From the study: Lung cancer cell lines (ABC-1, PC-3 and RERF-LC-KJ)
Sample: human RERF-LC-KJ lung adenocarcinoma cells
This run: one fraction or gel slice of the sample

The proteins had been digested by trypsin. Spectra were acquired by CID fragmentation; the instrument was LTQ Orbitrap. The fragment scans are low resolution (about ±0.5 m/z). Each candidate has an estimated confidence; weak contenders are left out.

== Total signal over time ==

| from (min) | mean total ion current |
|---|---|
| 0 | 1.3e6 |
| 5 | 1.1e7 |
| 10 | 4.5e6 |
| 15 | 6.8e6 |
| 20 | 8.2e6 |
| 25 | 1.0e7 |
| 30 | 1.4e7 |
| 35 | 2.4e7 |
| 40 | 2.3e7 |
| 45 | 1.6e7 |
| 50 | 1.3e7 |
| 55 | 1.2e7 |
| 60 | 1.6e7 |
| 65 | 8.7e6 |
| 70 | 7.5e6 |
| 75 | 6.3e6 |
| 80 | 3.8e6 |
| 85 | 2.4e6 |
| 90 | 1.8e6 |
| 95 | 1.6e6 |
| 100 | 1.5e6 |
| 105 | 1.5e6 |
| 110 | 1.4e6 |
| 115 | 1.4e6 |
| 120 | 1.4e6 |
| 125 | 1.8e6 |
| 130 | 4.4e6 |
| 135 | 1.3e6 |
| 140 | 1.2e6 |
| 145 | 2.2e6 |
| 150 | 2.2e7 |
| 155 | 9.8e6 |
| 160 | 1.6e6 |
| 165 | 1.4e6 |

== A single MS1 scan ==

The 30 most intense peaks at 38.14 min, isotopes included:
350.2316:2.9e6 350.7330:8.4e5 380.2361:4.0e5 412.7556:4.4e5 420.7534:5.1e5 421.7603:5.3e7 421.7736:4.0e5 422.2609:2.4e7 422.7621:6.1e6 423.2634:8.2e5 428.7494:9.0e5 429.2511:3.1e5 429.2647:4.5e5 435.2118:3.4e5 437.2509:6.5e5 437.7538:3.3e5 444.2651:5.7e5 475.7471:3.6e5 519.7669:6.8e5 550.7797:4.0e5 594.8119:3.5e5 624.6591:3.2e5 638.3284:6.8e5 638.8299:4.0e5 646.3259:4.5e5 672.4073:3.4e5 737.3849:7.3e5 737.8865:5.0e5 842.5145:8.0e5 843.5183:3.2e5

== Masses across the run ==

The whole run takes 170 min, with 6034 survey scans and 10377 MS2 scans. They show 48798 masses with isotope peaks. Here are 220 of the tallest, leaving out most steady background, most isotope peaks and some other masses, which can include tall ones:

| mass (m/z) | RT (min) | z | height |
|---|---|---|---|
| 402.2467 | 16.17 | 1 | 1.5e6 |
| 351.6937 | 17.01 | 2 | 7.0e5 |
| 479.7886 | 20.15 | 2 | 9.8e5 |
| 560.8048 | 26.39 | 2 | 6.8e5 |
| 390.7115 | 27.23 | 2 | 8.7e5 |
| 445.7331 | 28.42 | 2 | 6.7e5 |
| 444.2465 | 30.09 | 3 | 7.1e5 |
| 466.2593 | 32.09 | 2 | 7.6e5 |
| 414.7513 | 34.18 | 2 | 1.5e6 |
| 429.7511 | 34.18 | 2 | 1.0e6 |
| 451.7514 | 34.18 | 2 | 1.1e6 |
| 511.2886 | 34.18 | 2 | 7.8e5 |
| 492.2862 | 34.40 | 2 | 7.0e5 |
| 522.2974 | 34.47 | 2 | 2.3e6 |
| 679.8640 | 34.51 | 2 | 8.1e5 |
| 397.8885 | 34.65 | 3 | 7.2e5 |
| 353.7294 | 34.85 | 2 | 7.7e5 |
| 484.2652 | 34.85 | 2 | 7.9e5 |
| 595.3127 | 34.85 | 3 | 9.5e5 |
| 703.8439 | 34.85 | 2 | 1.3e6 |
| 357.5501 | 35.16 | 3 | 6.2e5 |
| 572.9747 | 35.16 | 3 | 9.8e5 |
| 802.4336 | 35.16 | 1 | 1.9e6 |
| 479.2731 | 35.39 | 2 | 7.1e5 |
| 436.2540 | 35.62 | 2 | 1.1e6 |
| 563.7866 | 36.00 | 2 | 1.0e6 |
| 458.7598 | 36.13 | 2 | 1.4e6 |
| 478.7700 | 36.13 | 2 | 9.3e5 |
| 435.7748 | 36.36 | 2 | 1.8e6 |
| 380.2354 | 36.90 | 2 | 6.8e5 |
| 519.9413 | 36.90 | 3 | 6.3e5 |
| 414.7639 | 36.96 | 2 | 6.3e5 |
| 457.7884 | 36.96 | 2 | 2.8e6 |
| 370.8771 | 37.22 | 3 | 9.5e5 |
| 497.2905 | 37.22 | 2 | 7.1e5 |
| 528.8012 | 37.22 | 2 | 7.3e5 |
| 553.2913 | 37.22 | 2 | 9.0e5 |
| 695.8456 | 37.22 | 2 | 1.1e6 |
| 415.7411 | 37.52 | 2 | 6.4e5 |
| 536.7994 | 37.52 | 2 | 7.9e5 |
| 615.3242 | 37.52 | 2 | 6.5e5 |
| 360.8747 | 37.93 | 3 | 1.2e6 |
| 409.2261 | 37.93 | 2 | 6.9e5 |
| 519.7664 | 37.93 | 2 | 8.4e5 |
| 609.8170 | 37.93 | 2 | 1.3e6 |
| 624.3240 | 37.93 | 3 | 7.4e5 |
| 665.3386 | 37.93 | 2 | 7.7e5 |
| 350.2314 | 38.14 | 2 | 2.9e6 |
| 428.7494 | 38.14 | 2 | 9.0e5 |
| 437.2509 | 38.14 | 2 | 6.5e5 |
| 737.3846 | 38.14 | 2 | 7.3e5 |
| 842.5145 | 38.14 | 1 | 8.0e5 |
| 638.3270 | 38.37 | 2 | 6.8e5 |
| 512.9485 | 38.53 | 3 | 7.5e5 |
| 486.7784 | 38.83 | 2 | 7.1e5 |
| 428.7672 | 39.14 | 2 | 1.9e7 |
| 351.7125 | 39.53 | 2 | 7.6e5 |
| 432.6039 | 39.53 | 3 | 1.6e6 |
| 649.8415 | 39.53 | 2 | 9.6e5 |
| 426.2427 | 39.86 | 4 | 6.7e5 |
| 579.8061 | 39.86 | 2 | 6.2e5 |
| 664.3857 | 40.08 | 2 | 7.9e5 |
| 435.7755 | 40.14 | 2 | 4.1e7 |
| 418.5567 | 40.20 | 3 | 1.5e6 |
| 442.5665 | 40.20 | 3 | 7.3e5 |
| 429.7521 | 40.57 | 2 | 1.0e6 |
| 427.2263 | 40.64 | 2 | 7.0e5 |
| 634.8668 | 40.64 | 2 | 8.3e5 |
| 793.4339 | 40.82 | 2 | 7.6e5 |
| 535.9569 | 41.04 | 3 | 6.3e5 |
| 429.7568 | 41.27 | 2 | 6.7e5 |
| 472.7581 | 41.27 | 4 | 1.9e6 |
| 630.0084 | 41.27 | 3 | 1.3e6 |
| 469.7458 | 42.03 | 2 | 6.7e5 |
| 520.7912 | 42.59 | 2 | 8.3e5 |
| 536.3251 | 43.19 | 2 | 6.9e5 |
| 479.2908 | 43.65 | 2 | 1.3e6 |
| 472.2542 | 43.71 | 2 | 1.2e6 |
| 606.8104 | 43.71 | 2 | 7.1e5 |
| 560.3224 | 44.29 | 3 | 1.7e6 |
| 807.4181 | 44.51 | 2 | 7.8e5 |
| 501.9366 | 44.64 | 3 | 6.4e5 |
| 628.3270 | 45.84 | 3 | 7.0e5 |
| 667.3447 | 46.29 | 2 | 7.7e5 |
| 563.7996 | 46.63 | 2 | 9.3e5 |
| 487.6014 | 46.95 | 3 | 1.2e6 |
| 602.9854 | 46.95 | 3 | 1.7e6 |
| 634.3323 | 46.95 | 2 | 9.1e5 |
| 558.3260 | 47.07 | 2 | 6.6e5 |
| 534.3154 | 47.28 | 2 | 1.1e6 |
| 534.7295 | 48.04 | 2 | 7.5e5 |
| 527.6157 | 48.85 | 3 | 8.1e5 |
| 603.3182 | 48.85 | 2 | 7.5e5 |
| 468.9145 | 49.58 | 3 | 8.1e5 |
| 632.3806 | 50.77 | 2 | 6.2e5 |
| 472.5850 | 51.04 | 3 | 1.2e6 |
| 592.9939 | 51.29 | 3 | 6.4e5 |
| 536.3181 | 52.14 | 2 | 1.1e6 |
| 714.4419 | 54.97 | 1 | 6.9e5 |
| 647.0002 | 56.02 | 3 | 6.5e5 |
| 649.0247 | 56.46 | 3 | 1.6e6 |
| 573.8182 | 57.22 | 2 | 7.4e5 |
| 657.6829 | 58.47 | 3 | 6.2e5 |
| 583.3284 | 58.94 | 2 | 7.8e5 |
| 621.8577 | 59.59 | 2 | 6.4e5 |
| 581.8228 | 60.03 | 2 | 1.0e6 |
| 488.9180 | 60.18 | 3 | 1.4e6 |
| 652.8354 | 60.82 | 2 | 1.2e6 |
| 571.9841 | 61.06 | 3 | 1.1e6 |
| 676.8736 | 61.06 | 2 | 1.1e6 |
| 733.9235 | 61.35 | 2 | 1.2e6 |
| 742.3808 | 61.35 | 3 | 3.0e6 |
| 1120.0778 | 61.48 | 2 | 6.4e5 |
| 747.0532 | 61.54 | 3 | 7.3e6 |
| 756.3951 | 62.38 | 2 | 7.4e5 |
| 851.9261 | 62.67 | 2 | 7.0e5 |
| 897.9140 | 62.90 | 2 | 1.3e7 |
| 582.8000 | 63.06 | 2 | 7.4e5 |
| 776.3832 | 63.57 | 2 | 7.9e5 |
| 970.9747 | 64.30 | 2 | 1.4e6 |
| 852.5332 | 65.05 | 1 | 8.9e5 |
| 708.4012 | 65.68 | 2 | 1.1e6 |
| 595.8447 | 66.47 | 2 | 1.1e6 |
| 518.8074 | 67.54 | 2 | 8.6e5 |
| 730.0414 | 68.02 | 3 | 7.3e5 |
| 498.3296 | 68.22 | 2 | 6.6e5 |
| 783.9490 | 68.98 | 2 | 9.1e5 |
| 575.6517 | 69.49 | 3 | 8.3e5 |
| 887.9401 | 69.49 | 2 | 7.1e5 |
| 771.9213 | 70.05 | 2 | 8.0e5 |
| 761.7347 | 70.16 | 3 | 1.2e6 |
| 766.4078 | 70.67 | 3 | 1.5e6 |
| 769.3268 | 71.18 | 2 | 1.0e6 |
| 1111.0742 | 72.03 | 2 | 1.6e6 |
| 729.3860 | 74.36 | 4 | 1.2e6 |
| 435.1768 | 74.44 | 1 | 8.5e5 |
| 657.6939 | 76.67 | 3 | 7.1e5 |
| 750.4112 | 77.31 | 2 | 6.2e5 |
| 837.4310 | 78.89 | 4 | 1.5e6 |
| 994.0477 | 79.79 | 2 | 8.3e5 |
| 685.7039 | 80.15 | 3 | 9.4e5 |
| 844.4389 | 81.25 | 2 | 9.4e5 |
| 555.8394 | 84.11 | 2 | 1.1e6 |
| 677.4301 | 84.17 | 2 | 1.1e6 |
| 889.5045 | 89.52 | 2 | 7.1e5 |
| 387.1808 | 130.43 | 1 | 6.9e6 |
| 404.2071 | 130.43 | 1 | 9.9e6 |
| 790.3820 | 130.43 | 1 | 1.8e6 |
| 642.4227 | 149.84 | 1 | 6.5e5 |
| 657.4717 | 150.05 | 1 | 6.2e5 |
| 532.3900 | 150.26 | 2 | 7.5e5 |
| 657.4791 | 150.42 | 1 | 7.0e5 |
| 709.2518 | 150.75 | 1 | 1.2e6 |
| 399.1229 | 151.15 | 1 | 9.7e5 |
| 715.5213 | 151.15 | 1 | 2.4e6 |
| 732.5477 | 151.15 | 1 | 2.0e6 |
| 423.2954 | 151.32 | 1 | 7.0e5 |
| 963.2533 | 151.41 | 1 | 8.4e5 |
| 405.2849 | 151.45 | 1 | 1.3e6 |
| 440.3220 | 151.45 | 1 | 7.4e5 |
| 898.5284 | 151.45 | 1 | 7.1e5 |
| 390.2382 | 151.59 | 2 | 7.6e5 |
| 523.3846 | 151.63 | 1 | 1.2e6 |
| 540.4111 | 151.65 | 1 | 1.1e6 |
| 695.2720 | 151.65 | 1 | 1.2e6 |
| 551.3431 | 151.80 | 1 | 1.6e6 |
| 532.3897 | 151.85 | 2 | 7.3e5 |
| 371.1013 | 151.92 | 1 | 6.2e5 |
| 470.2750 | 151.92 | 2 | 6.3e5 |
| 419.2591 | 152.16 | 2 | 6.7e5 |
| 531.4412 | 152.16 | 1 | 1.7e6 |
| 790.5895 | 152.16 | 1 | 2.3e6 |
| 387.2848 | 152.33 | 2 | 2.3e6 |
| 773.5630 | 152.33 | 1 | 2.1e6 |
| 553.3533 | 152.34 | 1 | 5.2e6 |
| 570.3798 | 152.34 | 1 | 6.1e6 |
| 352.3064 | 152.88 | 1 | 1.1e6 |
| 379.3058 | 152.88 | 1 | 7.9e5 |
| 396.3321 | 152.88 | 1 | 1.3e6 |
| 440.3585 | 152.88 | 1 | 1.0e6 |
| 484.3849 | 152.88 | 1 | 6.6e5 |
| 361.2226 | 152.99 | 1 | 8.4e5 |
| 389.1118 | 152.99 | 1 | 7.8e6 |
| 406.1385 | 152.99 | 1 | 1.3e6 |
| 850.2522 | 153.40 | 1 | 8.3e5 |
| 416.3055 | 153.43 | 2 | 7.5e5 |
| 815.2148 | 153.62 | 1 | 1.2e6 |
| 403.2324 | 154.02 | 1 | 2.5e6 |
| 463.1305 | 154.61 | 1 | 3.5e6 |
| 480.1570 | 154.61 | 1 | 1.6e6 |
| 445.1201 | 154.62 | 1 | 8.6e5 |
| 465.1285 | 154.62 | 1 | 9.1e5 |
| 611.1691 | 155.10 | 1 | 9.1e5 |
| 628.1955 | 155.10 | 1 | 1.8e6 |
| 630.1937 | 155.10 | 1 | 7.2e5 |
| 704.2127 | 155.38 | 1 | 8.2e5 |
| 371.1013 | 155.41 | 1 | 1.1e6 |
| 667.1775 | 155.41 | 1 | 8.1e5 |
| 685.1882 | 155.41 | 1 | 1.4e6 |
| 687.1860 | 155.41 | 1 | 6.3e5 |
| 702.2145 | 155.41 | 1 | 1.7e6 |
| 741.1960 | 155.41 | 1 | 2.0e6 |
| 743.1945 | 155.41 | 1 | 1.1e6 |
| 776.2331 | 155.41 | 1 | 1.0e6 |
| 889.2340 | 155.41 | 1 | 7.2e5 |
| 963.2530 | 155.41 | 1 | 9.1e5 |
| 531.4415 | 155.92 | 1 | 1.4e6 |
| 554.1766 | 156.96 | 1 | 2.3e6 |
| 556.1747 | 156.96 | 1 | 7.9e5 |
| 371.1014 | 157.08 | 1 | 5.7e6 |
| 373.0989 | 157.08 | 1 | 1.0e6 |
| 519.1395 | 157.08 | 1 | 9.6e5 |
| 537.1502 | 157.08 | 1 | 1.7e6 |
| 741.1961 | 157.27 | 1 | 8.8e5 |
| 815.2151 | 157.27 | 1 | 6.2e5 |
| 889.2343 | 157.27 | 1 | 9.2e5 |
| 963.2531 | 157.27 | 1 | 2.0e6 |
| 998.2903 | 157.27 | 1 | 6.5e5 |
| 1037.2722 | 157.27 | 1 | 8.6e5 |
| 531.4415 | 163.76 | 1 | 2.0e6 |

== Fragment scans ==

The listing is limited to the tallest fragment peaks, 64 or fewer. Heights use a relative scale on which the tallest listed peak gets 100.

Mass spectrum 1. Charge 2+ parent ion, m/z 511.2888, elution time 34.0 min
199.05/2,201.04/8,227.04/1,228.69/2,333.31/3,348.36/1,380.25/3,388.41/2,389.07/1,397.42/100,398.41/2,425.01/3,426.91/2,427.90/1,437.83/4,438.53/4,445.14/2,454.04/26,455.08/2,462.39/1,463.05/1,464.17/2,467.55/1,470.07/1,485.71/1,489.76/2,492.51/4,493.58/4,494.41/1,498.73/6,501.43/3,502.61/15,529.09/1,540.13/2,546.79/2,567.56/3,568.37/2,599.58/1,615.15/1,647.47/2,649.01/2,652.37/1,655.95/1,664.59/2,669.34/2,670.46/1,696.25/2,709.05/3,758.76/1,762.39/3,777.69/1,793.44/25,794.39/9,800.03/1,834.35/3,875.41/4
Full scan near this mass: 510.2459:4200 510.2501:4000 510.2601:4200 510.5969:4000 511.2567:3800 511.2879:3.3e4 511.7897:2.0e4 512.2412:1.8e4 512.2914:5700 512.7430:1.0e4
Proposed peptide: DLPEHAVLK (confidence 95%)
Marked peaks: y6 = 696.25; y7 = 793.44; y7^2 = 397.42; y8^2 = 454.04; b7 = 762.39; b8 = 875.41; a2 = 201.04; p-H2O^2 = 502.61; y7+i = 794.39

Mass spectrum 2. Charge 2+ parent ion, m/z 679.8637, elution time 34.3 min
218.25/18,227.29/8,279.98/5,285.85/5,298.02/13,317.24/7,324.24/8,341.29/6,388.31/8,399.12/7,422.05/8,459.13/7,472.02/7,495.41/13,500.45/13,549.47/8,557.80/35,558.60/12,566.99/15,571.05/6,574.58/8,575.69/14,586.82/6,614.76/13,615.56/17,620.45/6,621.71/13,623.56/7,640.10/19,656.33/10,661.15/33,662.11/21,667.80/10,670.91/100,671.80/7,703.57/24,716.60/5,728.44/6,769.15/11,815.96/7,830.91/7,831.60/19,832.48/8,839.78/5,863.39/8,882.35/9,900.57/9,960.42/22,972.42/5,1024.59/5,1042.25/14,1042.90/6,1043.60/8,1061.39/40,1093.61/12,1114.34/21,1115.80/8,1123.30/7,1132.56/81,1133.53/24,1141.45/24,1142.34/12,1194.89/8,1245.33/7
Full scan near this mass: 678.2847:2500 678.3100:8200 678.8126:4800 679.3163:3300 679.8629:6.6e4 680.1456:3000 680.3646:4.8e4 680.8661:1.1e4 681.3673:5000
Proposed peptide: LLATEQEDAAVAK (confidence 99%)
Marked peaks: y2 = 218.25; y3 = 317.24; y4 = 388.31; y5 = 459.13; y8 = 831.60; y9 = 960.42; y10 = 1061.39; y11 = 1132.56; y11^2 = 566.99; y12^2 = 623.56; b2 = 227.29; b3 = 298.02; b4 = 399.12; b6 = 656.33; b8 = 900.57; b10 = 1042.25; b11 = 1141.45; y11-H2O^2 = 557.80; b3-H2O = 279.98; b8-H2O = 882.35; b10-H2O = 1024.59; p-H2O^2 = 670.91; y8+i = 832.48; y11+i = 1133.53; b11+i = 1142.34

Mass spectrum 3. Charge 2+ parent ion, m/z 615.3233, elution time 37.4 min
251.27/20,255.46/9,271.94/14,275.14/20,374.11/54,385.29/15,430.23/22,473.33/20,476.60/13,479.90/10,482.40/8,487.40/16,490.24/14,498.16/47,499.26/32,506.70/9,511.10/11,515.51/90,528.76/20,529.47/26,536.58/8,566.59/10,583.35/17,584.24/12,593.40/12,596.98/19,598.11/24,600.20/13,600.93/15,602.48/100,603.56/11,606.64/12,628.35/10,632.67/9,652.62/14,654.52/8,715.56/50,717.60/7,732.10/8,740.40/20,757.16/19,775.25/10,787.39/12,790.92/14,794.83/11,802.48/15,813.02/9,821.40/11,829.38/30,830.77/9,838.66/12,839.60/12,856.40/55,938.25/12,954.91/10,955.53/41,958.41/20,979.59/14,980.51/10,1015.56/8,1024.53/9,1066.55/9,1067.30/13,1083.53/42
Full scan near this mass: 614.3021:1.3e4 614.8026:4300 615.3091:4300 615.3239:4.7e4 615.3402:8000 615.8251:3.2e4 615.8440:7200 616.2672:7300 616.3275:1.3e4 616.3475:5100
Proposed peptide: GDVENIEVVQK (confidence 99%)
Marked peaks: y2 = 275.14; y3 = 374.11; y4 = 473.33; y5 = 602.48; y6 = 715.56; y7 = 829.38; y8 = 958.41; y8^2 = 479.90; y9^2 = 529.47; b3 = 271.94; b6 = 628.35; b7 = 757.16; b8 = 856.40; b9 = 955.53; b10 = 1083.53; b5-NH3 = 498.16; b7-NH3 = 740.40; b10-NH3 = 1066.55; p-H2O^2 = 606.64; y5+i = 603.56

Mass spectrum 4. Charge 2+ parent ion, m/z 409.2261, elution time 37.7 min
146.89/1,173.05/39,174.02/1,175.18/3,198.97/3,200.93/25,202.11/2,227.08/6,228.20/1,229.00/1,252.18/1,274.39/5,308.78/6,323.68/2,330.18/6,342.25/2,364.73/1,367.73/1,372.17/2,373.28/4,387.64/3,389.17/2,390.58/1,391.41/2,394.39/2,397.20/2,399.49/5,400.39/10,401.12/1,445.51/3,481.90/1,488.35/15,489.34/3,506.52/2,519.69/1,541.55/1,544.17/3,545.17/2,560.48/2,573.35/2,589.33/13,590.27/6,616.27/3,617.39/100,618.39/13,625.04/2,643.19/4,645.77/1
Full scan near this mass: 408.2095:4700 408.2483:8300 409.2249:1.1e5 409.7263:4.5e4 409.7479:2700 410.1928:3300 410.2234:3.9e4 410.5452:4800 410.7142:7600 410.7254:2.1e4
Proposed peptide: SLEDVVR (confidence 95%)
Marked peaks: y1 = 175.18; y2 = 274.39; y3 = 373.28; y4 = 488.35; y5 = 617.39; b2 = 200.93; b3 = 330.18; b5 = 544.17; b6 = 643.19; a2 = 173.05; p-H2O^2 = 400.39; y4+i = 489.34; y5+i = 618.39

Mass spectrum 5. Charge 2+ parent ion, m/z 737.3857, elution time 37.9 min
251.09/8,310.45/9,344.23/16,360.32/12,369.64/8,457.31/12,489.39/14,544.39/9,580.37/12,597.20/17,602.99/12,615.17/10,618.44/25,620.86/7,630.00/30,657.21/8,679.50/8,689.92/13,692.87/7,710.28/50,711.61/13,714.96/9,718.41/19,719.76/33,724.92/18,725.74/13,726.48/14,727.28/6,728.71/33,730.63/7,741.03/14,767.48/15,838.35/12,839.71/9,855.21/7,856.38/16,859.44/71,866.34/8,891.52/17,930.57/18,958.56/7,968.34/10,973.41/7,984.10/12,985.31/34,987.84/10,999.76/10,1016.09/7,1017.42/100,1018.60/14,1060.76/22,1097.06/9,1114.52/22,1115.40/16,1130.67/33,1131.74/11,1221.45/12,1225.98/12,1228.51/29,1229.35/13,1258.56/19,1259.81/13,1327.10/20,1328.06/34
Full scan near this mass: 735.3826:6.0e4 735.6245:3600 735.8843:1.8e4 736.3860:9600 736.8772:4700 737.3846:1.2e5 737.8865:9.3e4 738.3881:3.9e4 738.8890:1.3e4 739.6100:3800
Proposed peptide: SQQLSALQEENVK (confidence 99%)
Marked peaks: y3 = 360.32; y4 = 489.39; y5 = 618.44; y7 = 859.44; y8 = 930.57; y9 = 1017.42; y10 = 1130.67; y11 = 1258.56; y11^2 = 630.00; b3 = 344.23; b4 = 457.31; b5 = 544.39; b6 = 615.17; b8 = 856.38; b9 = 985.31; b10 = 1114.52; b11 = 1228.51; y11-H2O^2 = 620.86; b6-H2O = 597.20; b7-H2O = 710.28; b8-H2O = 838.35; b9-NH3 = 968.34; p-H2O^2 = 728.71; y9+i = 1018.60; b10+i = 1115.40; y10+i = 1131.74; b11+i = 1229.35

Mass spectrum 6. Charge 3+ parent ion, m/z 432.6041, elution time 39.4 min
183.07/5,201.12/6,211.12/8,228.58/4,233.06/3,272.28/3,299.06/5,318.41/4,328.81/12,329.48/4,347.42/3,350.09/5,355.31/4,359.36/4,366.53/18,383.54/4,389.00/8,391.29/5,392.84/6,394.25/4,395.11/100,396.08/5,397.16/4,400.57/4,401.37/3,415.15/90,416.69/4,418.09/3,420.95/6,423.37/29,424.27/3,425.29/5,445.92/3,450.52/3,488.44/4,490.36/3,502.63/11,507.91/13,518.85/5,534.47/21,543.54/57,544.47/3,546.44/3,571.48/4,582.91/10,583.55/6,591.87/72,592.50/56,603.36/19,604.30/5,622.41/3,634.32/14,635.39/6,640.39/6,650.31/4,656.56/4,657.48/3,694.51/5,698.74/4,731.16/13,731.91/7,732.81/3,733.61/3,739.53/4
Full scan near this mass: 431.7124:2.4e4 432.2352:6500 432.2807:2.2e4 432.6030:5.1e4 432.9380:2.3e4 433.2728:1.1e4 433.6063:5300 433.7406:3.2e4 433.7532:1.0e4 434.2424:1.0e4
Proposed peptide: LPATEKPVLLSK (confidence 98%)
Marked peaks: y6 = 656.56; y6^2 = 328.81; y9^2 = 507.91; y10^2 = 543.54; y11^2 = 591.87; y11^3 = 395.11; b2 = 211.12; b6 = 640.39; y10-H2O^2 = 534.47; y11-H2O^2 = 582.91

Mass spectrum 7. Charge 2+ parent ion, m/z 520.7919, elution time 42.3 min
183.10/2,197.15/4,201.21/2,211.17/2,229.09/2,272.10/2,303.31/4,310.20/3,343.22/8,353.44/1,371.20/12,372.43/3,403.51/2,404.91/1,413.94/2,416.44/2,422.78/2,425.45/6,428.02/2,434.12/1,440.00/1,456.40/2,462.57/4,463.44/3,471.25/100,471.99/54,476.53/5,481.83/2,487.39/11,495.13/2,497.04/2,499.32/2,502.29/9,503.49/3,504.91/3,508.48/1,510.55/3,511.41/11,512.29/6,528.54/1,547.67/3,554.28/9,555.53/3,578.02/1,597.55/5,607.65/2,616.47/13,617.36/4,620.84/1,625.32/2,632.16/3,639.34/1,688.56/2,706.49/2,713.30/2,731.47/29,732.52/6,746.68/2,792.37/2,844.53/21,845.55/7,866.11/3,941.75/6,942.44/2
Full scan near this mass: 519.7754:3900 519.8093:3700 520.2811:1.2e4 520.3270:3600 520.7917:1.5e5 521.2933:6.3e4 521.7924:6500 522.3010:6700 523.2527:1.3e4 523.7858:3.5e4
Proposed peptide: VPLDEALQR (confidence 99%)
Marked peaks: y2 = 303.31; y3 = 416.44; y4 = 487.39; y5 = 616.47; y6 = 731.47; y7 = 844.53; y8^2 = 471.25; b2 = 197.15; b3 = 310.20; b4 = 425.45; b5 = 554.28; y5+i = 617.36; y6+i = 732.52; y7+i = 845.55

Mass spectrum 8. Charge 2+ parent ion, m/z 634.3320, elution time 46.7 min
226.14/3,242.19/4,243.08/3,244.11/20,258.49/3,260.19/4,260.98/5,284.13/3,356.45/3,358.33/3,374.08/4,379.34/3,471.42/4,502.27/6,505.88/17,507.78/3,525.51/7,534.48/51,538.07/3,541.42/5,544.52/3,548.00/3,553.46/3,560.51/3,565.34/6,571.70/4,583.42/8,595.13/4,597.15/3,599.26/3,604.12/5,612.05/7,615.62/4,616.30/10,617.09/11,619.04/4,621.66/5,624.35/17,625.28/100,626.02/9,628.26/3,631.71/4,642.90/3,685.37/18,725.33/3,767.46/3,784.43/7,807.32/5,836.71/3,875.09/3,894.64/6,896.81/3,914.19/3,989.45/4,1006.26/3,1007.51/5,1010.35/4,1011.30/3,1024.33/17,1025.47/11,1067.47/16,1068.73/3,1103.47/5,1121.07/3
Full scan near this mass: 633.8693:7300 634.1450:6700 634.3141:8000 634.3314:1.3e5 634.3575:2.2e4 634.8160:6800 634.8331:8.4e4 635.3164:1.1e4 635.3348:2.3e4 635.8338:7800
Proposed peptide: AEGPEVDVNLPK (confidence 99%)
Marked peaks: y2 = 244.11; y6 = 685.37; y7 = 784.43; y9^2 = 505.88; y10 = 1067.47; y10^2 = 534.48; b10 = 1024.33; y2-H2O = 226.14; y7-NH3 = 767.46; b10-NH3 = 1007.51; b11-H2O = 1103.47; p-H2O^2 = 625.28; b10+i = 1025.47

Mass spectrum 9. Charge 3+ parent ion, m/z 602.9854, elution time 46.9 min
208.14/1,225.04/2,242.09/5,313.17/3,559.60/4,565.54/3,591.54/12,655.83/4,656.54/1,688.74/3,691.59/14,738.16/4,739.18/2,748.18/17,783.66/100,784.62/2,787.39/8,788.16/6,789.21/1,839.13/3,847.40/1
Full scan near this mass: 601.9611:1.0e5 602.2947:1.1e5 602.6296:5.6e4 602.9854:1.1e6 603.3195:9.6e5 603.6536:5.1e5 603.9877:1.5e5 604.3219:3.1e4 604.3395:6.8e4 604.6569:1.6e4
Proposed peptide: LQALANEQAAAAHELEK (confidence 90%)
Marked peaks: y12^2 = 655.83; y13^2 = 691.59; y14^2 = 748.18; y15^2 = 783.66; y16^3 = 565.54; b2 = 242.09; b3 = 313.17

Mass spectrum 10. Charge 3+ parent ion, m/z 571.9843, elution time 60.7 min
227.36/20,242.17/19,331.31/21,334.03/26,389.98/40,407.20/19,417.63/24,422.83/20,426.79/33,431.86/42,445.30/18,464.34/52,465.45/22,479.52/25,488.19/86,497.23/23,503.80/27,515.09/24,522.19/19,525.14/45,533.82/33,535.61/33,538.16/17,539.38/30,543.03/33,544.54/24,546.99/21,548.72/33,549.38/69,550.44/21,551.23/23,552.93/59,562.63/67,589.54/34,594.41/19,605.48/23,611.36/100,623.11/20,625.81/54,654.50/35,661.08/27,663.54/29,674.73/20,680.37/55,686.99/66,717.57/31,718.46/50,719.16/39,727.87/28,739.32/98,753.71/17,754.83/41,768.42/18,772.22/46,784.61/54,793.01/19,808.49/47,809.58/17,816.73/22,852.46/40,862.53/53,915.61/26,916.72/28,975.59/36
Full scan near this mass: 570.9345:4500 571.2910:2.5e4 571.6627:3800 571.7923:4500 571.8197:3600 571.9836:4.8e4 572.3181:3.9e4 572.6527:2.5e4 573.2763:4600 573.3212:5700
Proposed peptide: LLHDQVGVIQFGPYK (confidence 99%)
Marked peaks: y3 = 407.20; y4 = 464.34; y5 = 611.36; y6 = 739.32; y7 = 852.46; y7^2 = 426.79; b8 = 862.53; b8^2 = 431.86; b9 = 975.59; b9^2 = 488.19; b11^2 = 625.81; b12^2 = 654.50; b14^2 = 784.61; b8-H2O^2 = 422.83; y4+i = 465.45

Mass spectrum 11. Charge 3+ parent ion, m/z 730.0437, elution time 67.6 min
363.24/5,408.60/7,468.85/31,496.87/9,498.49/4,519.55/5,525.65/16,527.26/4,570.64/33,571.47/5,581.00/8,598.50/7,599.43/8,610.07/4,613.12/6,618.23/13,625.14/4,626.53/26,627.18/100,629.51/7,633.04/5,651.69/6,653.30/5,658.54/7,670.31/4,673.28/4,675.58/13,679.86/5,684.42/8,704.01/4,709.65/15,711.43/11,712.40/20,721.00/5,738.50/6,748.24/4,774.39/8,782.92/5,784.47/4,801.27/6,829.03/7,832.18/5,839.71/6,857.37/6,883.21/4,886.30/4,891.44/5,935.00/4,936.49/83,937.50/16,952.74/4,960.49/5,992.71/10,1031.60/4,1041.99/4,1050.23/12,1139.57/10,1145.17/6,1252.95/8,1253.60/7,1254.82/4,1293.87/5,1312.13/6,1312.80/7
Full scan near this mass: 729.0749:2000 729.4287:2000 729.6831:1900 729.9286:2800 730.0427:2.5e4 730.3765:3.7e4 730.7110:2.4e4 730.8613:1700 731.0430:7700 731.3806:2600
Proposed peptide: RPTPQDSPIFLPVDDTSFR (confidence 90%)
Marked peaks: y8 = 936.49; y8^2 = 468.85; y9^2 = 525.65; y12^2 = 704.01; b9 = 992.71; b9^2 = 496.87; b10 = 1139.57; b10^2 = 570.64; b11 = 1252.95; b11^2 = 627.18; b12^2 = 675.58; b11-H2O^2 = 618.23; y8+i = 937.50

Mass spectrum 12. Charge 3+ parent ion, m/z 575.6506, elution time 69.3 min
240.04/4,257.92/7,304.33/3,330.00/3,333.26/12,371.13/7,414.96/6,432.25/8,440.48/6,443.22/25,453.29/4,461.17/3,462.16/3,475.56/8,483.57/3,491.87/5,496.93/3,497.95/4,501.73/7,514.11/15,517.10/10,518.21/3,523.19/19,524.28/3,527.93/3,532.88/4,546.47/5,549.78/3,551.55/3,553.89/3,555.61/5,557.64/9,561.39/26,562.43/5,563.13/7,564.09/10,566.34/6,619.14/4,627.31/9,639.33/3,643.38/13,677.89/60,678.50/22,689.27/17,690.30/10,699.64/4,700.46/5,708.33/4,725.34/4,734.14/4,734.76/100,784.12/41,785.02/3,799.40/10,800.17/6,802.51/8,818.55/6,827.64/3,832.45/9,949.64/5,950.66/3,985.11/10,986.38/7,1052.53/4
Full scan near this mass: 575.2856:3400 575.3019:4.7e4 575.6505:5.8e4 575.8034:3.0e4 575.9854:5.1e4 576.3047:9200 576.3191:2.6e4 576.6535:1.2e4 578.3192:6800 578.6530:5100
Proposed peptide: ASVITQVFHVPLEER (confidence 99%)
Marked peaks: y5 = 643.38; y7^2 = 440.48; y8^2 = 514.11; y10^2 = 627.31; y11^2 = 677.89; y12^2 = 734.76; y13^2 = 784.12; y13^3 = 523.19; y14^2 = 827.64; b4 = 371.13

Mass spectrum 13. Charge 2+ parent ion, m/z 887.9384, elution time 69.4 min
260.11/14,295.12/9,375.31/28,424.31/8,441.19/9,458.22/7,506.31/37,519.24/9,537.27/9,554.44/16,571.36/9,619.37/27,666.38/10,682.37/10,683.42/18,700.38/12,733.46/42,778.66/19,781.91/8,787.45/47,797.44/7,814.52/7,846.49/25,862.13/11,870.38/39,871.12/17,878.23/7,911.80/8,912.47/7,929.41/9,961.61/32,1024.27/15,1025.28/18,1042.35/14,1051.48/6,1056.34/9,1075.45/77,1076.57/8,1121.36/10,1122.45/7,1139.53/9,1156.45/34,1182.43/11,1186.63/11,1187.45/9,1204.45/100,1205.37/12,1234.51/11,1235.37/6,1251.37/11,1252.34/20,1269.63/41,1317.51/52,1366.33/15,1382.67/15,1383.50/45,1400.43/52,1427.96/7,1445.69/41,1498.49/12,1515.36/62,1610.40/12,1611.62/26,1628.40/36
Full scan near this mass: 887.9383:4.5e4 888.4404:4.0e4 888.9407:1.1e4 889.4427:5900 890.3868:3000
Proposed peptide: SNQQLENDLNLMDIK (confidence 99%)
Marked peaks: y2 = 260.11; y3 = 375.31; y4 = 506.31; y5 = 619.37; y6 = 733.46; y7 = 846.49; y8 = 961.61; y9 = 1075.45; y10 = 1204.45; y11 = 1317.51; y12 = 1445.69; y13^2 = 787.45; b4 = 458.22; b5 = 571.36; b6 = 700.38; b7 = 814.52; b8 = 929.41; b9 = 1042.35; b10 = 1156.45; b11 = 1269.63; b12 = 1400.43; y10-H2O = 1186.63; b4-NH3 = 441.19; b6-H2O = 682.37; b6-NH3 = 683.42; b7-NH3 = 797.44; b8-NH3 = 912.47; b9-NH3 = 1025.28; b10-NH3 = 1139.53; b12-H2O = 1382.67; b12-NH3 = 1383.50; b13-NH3 = 1498.49; b14-NH3 = 1611.62; y9+i = 1076.57; y10-H2O+i = 1187.45; y10+i = 1205.37

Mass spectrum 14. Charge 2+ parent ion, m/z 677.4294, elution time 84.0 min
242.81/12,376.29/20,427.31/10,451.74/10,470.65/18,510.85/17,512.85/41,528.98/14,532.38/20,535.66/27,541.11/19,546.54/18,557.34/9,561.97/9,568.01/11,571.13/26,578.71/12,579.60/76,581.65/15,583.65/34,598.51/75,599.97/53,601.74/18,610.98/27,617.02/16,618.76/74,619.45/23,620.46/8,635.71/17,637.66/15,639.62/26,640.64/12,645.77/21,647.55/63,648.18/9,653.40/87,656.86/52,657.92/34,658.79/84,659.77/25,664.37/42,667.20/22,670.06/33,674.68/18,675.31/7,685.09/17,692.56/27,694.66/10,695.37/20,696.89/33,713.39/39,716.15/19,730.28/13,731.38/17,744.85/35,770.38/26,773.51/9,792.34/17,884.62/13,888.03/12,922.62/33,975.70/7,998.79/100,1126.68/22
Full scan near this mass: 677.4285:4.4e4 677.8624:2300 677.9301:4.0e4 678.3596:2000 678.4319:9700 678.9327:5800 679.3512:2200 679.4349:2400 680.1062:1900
Proposed peptide: NLQNLLILTAIK (confidence 98%)
Marked peaks: y6 = 658.79; y9 = 998.79; b4 = 470.65; b5 = 583.65; b6 = 696.89; b8 = 922.62; y6+i = 659.77

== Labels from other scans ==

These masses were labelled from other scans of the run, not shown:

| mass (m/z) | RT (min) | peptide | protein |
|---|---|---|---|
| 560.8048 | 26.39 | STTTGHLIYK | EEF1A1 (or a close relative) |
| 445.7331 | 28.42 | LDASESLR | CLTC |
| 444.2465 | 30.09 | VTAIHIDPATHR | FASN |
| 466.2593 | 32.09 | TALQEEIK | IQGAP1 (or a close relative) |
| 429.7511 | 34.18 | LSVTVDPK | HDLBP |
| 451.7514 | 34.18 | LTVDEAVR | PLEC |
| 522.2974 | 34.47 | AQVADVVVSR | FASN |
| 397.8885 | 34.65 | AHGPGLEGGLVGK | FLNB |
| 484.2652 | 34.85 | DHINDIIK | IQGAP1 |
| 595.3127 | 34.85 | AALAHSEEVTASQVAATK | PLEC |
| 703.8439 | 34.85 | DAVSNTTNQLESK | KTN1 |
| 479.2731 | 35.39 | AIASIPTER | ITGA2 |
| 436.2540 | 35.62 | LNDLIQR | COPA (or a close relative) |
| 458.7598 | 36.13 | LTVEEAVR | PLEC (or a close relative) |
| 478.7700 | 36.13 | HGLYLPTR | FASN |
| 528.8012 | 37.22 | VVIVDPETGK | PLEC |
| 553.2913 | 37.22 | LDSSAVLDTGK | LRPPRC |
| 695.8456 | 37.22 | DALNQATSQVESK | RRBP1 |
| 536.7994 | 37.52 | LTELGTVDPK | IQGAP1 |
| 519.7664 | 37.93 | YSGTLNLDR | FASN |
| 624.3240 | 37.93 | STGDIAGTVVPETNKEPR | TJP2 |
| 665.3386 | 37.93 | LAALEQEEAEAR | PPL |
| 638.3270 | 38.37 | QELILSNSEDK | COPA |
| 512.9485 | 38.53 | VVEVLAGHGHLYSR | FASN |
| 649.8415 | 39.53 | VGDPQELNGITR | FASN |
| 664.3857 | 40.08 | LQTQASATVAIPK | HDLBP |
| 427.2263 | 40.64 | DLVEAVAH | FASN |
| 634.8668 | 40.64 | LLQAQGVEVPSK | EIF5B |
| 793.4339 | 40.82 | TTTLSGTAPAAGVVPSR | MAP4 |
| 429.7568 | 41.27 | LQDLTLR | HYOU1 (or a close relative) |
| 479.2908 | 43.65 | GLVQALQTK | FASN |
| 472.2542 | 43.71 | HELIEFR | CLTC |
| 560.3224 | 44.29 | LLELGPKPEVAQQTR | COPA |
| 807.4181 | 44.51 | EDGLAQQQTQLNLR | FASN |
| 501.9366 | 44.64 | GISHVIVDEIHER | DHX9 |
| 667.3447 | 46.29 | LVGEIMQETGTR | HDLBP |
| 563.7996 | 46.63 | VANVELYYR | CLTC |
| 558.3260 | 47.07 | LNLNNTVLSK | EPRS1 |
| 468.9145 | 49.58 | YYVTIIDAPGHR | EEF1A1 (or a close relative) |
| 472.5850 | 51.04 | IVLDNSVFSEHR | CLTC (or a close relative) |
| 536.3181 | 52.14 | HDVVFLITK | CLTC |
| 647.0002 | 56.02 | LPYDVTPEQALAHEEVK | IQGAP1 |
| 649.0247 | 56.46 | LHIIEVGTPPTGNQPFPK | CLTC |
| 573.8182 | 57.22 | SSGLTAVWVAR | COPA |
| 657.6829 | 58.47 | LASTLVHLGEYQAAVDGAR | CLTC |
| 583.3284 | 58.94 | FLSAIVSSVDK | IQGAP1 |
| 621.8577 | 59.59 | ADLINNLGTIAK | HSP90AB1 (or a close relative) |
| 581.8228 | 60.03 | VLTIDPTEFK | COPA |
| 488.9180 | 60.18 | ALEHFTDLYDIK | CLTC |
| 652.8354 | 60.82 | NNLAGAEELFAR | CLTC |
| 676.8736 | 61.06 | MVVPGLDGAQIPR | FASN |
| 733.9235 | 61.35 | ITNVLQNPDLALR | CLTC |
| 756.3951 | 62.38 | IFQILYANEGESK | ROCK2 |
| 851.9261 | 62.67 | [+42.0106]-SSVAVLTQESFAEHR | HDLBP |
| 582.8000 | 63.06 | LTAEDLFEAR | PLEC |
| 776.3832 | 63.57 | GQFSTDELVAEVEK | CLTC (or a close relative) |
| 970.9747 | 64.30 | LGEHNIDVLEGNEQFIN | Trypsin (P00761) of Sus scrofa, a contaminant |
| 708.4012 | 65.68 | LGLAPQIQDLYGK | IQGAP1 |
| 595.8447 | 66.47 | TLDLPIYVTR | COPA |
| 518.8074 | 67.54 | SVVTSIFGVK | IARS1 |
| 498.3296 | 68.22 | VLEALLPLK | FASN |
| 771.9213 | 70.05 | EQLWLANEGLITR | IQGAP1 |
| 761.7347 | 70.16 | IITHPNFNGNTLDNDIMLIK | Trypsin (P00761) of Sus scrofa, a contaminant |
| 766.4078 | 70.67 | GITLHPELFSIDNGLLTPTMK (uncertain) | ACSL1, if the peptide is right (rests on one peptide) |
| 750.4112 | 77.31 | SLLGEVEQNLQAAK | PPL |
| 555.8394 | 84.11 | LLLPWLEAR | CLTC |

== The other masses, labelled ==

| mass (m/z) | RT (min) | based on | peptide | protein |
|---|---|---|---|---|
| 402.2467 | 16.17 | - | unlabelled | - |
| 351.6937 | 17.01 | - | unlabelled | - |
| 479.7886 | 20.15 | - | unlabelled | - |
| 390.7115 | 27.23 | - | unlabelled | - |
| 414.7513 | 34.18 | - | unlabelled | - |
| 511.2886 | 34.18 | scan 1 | DLPEHAVLK | HNRNPU |
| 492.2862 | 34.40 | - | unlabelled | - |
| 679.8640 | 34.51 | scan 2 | LLATEQEDAAVAK | RRBP1 |
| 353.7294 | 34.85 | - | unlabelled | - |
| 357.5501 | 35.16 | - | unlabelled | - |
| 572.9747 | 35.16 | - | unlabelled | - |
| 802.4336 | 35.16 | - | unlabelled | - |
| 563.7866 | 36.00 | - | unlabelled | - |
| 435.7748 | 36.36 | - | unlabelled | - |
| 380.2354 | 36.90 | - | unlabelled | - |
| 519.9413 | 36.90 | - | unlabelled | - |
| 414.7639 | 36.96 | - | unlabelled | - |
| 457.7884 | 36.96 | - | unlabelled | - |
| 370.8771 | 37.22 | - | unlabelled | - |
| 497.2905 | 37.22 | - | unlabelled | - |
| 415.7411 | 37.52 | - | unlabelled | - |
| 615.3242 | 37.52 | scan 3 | GDVENIEVVQK | LRPPRC |
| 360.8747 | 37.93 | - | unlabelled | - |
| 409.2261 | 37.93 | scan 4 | SLEDVVR | EIF3A (or a close relative) |
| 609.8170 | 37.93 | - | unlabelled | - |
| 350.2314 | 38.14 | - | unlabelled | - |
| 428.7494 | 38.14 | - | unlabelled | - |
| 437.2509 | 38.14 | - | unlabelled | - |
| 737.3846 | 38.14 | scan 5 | SQQLSALQEENVK | CLIP1 |
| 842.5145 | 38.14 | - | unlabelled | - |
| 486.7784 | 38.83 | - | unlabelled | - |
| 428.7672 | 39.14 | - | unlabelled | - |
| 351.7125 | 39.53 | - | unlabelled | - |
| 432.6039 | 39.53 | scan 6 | LPATEKPVLLSK | HYOU1 |
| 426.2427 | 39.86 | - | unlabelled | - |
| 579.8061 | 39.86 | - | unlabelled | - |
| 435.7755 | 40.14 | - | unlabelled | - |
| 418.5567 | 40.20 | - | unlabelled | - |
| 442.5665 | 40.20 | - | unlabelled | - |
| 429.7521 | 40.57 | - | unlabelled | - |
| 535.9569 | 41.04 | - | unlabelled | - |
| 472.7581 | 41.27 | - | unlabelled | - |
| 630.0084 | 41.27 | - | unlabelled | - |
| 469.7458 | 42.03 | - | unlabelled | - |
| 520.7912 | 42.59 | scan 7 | VPLDEALQR | PLEC |
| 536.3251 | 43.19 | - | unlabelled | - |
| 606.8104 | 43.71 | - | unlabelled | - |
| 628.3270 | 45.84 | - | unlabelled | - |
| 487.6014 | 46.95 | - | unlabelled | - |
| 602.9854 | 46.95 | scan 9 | LQALANEQAAAAHELEK | KTN1 |
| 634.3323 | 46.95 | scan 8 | AEGPEVDVNLPK | AHNAK |
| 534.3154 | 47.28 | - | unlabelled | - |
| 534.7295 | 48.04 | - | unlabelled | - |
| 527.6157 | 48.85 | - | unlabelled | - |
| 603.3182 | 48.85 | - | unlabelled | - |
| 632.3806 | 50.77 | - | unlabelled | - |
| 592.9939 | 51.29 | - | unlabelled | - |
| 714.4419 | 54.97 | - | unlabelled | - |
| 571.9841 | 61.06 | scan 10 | LLHDQVGVIQFGPYK | COPA |
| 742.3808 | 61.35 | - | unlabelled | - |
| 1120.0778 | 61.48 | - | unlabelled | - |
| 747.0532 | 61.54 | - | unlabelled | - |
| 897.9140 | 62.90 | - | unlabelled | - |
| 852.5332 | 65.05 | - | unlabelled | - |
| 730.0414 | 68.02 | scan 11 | RPTPQDSPIFLPVDDTSFR | FASN |
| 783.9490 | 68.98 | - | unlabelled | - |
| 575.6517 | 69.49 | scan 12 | ASVITQVFHVPLEER | HDLBP |
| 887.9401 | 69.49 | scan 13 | SNQQLENDLNLMDIK | IQGAP1 |
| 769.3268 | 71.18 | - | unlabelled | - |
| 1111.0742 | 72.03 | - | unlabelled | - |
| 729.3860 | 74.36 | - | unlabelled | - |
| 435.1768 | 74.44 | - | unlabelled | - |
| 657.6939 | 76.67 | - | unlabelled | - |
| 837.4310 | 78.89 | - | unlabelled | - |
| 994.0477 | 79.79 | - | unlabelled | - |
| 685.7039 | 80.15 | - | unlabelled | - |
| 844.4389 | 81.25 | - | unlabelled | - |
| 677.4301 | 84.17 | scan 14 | NLQNLLILTAIK | CLTC (or a close relative) |
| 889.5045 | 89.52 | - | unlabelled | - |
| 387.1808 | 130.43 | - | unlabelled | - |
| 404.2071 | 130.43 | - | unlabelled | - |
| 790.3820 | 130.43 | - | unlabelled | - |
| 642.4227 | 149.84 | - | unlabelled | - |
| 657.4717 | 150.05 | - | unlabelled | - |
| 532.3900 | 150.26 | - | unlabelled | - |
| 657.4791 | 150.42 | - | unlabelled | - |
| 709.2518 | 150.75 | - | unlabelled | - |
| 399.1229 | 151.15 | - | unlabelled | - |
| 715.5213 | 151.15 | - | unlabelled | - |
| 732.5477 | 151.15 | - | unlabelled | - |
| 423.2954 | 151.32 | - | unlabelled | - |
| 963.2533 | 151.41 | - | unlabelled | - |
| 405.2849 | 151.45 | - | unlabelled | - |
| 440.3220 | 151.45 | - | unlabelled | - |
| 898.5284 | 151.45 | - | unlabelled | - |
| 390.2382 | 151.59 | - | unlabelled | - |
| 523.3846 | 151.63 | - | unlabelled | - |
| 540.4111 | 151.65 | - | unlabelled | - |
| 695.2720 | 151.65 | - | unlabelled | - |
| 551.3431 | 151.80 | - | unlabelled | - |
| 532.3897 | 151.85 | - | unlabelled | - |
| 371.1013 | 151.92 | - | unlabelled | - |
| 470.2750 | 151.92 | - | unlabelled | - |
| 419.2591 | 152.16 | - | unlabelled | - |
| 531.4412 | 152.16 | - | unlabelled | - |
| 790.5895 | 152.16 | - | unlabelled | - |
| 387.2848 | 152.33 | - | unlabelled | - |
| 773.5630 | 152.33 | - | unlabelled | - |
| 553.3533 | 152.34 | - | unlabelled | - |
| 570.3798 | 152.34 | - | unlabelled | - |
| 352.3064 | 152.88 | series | likely an ethoxylated polymer, in a series with steps of C2H4O | - |
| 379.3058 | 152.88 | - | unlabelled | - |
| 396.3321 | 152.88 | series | likely an ethoxylated polymer, in a series with steps of C2H4O | - |
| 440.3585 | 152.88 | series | likely an ethoxylated polymer, in a series with steps of C2H4O | - |
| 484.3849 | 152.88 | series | likely an ethoxylated polymer, in a series with steps of C2H4O | - |
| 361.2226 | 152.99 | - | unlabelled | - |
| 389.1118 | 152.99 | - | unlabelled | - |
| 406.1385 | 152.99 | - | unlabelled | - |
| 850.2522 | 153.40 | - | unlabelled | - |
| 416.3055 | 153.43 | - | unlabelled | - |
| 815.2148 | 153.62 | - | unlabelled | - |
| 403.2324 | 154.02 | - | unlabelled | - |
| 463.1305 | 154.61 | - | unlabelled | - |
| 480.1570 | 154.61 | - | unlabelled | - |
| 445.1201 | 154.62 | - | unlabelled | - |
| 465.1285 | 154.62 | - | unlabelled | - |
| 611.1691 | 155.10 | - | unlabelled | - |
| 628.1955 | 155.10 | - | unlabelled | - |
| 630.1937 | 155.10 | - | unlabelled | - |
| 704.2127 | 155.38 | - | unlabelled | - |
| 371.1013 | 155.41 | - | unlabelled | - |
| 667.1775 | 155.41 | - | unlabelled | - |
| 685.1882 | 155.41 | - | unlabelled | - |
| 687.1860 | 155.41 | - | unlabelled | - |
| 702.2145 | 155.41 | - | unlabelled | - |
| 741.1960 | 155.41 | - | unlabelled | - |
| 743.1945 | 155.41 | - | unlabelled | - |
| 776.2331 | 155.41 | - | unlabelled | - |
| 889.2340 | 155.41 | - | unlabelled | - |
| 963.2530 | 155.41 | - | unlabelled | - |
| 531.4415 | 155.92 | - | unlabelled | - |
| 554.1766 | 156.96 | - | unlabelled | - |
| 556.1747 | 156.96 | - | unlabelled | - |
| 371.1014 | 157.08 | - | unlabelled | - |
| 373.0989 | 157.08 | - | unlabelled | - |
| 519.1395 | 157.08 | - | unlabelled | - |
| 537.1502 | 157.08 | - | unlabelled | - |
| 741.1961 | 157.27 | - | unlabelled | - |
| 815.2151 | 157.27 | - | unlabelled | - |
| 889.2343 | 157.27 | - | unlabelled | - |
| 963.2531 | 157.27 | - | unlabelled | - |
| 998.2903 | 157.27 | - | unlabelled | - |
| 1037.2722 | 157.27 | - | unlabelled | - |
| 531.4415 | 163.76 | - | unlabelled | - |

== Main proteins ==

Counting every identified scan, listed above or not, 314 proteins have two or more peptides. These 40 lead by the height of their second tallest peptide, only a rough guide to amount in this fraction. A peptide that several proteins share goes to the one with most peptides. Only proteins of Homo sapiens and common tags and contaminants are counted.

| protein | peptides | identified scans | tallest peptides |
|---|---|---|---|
| Trypsin (P00761, Sus scrofa), a common contaminant | 10 | 18 | 5.3e7 3.6e6 1.4e6 |
| Coatomer subunit alpha (COPA, P53621) | 46 | 57 | 2.5e6 1.7e6 1.1e6 |
| Elongation factor 1-alpha 1 (EEF1A1, P68104) (or a close relative) | 11 | 16 | 2.1e6 1.5e6 8.1e5 |
| Clathrin heavy chain 1 (CLTC, Q00610) | 59 | 81 | 1.6e6 1.4e6 1.2e6 |
| Fatty acid synthase (FASN, P49327) | 75 | 89 | 2.3e6 1.3e6 1.1e6 |
| Kinectin (KTN1, Q86UP2) | 46 | 52 | 1.7e6 1.3e6 5.0e5 |
| Plectin (PLEC, Q15149) | 128 | 138 | 1.4e6 1.1e6 9.5e5 |
| Ras GTPase-activating-like protein IQGAP1 (IQGAP1, P46940) | 51 | 60 | 1.1e6 9.3e5 8.0e5 |
| Vigilin (HDLBP, Q00341) | 31 | 37 | 1.0e6 8.3e5 7.9e5 |
| Ribosome-binding protein 1 (RRBP1, Q9P2E9) | 47 | 52 | 1.1e6 8.1e5 3.2e5 |
| Hypoxia up-regulated protein 1 (HYOU1, Q9Y4L1) | 29 | 36 | 1.6e6 6.7e5 4.2e5 |
| Leucine-rich PPR motif-containing protein, mitochondrial (LRPPRC, P42704) | 37 | 40 | 9.0e5 6.5e5 3.8e5 |
| Neuroblast differentiation-associated protein AHNAK (AHNAK, Q09666) | 58 | 62 | 9.1e5 6.4e5 5.6e5 |
| Heat shock protein HSP 90-beta (HSP90AB1, P08238) | 19 | 21 | 8.4e5 6.4e5 3.6e5 |
| Periplakin (PPL, O60437) | 45 | 45 | 7.7e5 6.2e5 4.5e5 |
| Isoleucine--tRNA ligase, cytoplasmic (IARS1, P41252) | 30 | 35 | 8.6e5 5.9e5 5.8e5 |
| Microtubule-associated protein 4 (MAP4, P27816) | 25 | 29 | 7.6e5 5.9e5 5.6e5 |
| Bifunctional glutamate/proline--tRNA ligase (EPRS1, P07814) | 36 | 44 | 6.6e5 5.6e5 4.9e5 |
| Integrin alpha-2 (ITGA2, P17301) | 23 | 28 | 7.1e5 5.3e5 4.4e5 |
| Large proline-rich protein BAG6 (BAG6, P46379) | 18 | 20 | 5.9e5 5.1e5 2.2e5 |
| Early endosome antigen 1 (EEA1, Q15075) | 23 | 27 | 4.7e5 4.7e5 3.7e5 |
| Heterogeneous nuclear ribonucleoprotein U (HNRNPU, Q00839) | 15 | 15 | 7.8e5 4.5e5 2.3e5 |
| Protein S100-A6 (S100A6, P06703) | 3 | 3 | 4.9e5 4.4e5 0 |
| Sarcoplasmic/endoplasmic reticulum calcium ATPase 2 (ATP2A2, P16615) | 18 | 19 | 4.9e5 4.2e5 3.0e5 |
| Tight junction protein 2 (TJP2, Q9UDY2) | 24 | 28 | 7.4e5 4.1e5 3.7e5 |
| Valine--tRNA ligase (VARS1, P26640) | 21 | 22 | 6.4e5 4.1e5 3.1e5 |
| CAP-Gly domain-containing linker protein 1 (CLIP1, P30622) | 39 | 43 | 7.3e5 4.0e5 3.7e5 |
| Filamin-B (FLNB, O75369) | 62 | 69 | 7.2e5 3.8e5 3.7e5 |
| Golgin subfamily A member 3 (GOLGA3, Q08378) | 39 | 41 | 5.7e5 3.8e5 3.4e5 |
| Eukaryotic translation initiation factor 3 subunit A (EIF3A, Q14152) | 36 | 40 | 6.9e5 3.8e5 3.4e5 |
| Spectrin alpha chain, non-erythrocytic 1 (SPTAN1, Q13813) | 56 | 57 | 3.8e5 3.6e5 3.0e5 |
| Eukaryotic translation initiation factor 5B (EIF5B, O60841) | 19 | 21 | 8.3e5 3.5e5 2.8e5 |
| Syndecan-1 (SDC1, P18827) | 4 | 6 | 3.8e5 3.5e5 1.2e5 |
| Actin, cytoplasmic 2 (ACTG1, P63261) (or a close relative) | 13 | 17 | 3.6e5 3.4e5 3.3e5 |
| Rho-associated protein kinase 2 (ROCK2, O75116) | 29 | 31 | 7.4e5 3.2e5 2.8e5 |
| Sodium/potassium-transporting ATPase subunit alpha-1 (ATP1A1, P05023) | 21 | 21 | 3.7e5 3.1e5 2.5e5 |
| Ubiquitin-ribosomal protein eL40 fusion protein (UBA52, P62987) (or a close relative) | 3 | 3 | 1.1e6 3.0e5 1.2e5 |
| Splicing factor 3B subunit 1 (SF3B1, O75533) | 22 | 26 | 3.9e5 2.9e5 2.3e5 |
| Amino acid transporter heavy chain SLC3A2 (SLC3A2, P08195) | 15 | 15 | 3.6e5 2.9e5 2.8e5 |
| CD44 antigen (CD44, P16070) | 7 | 9 | 4.8e5 2.9e5 1.5e5 |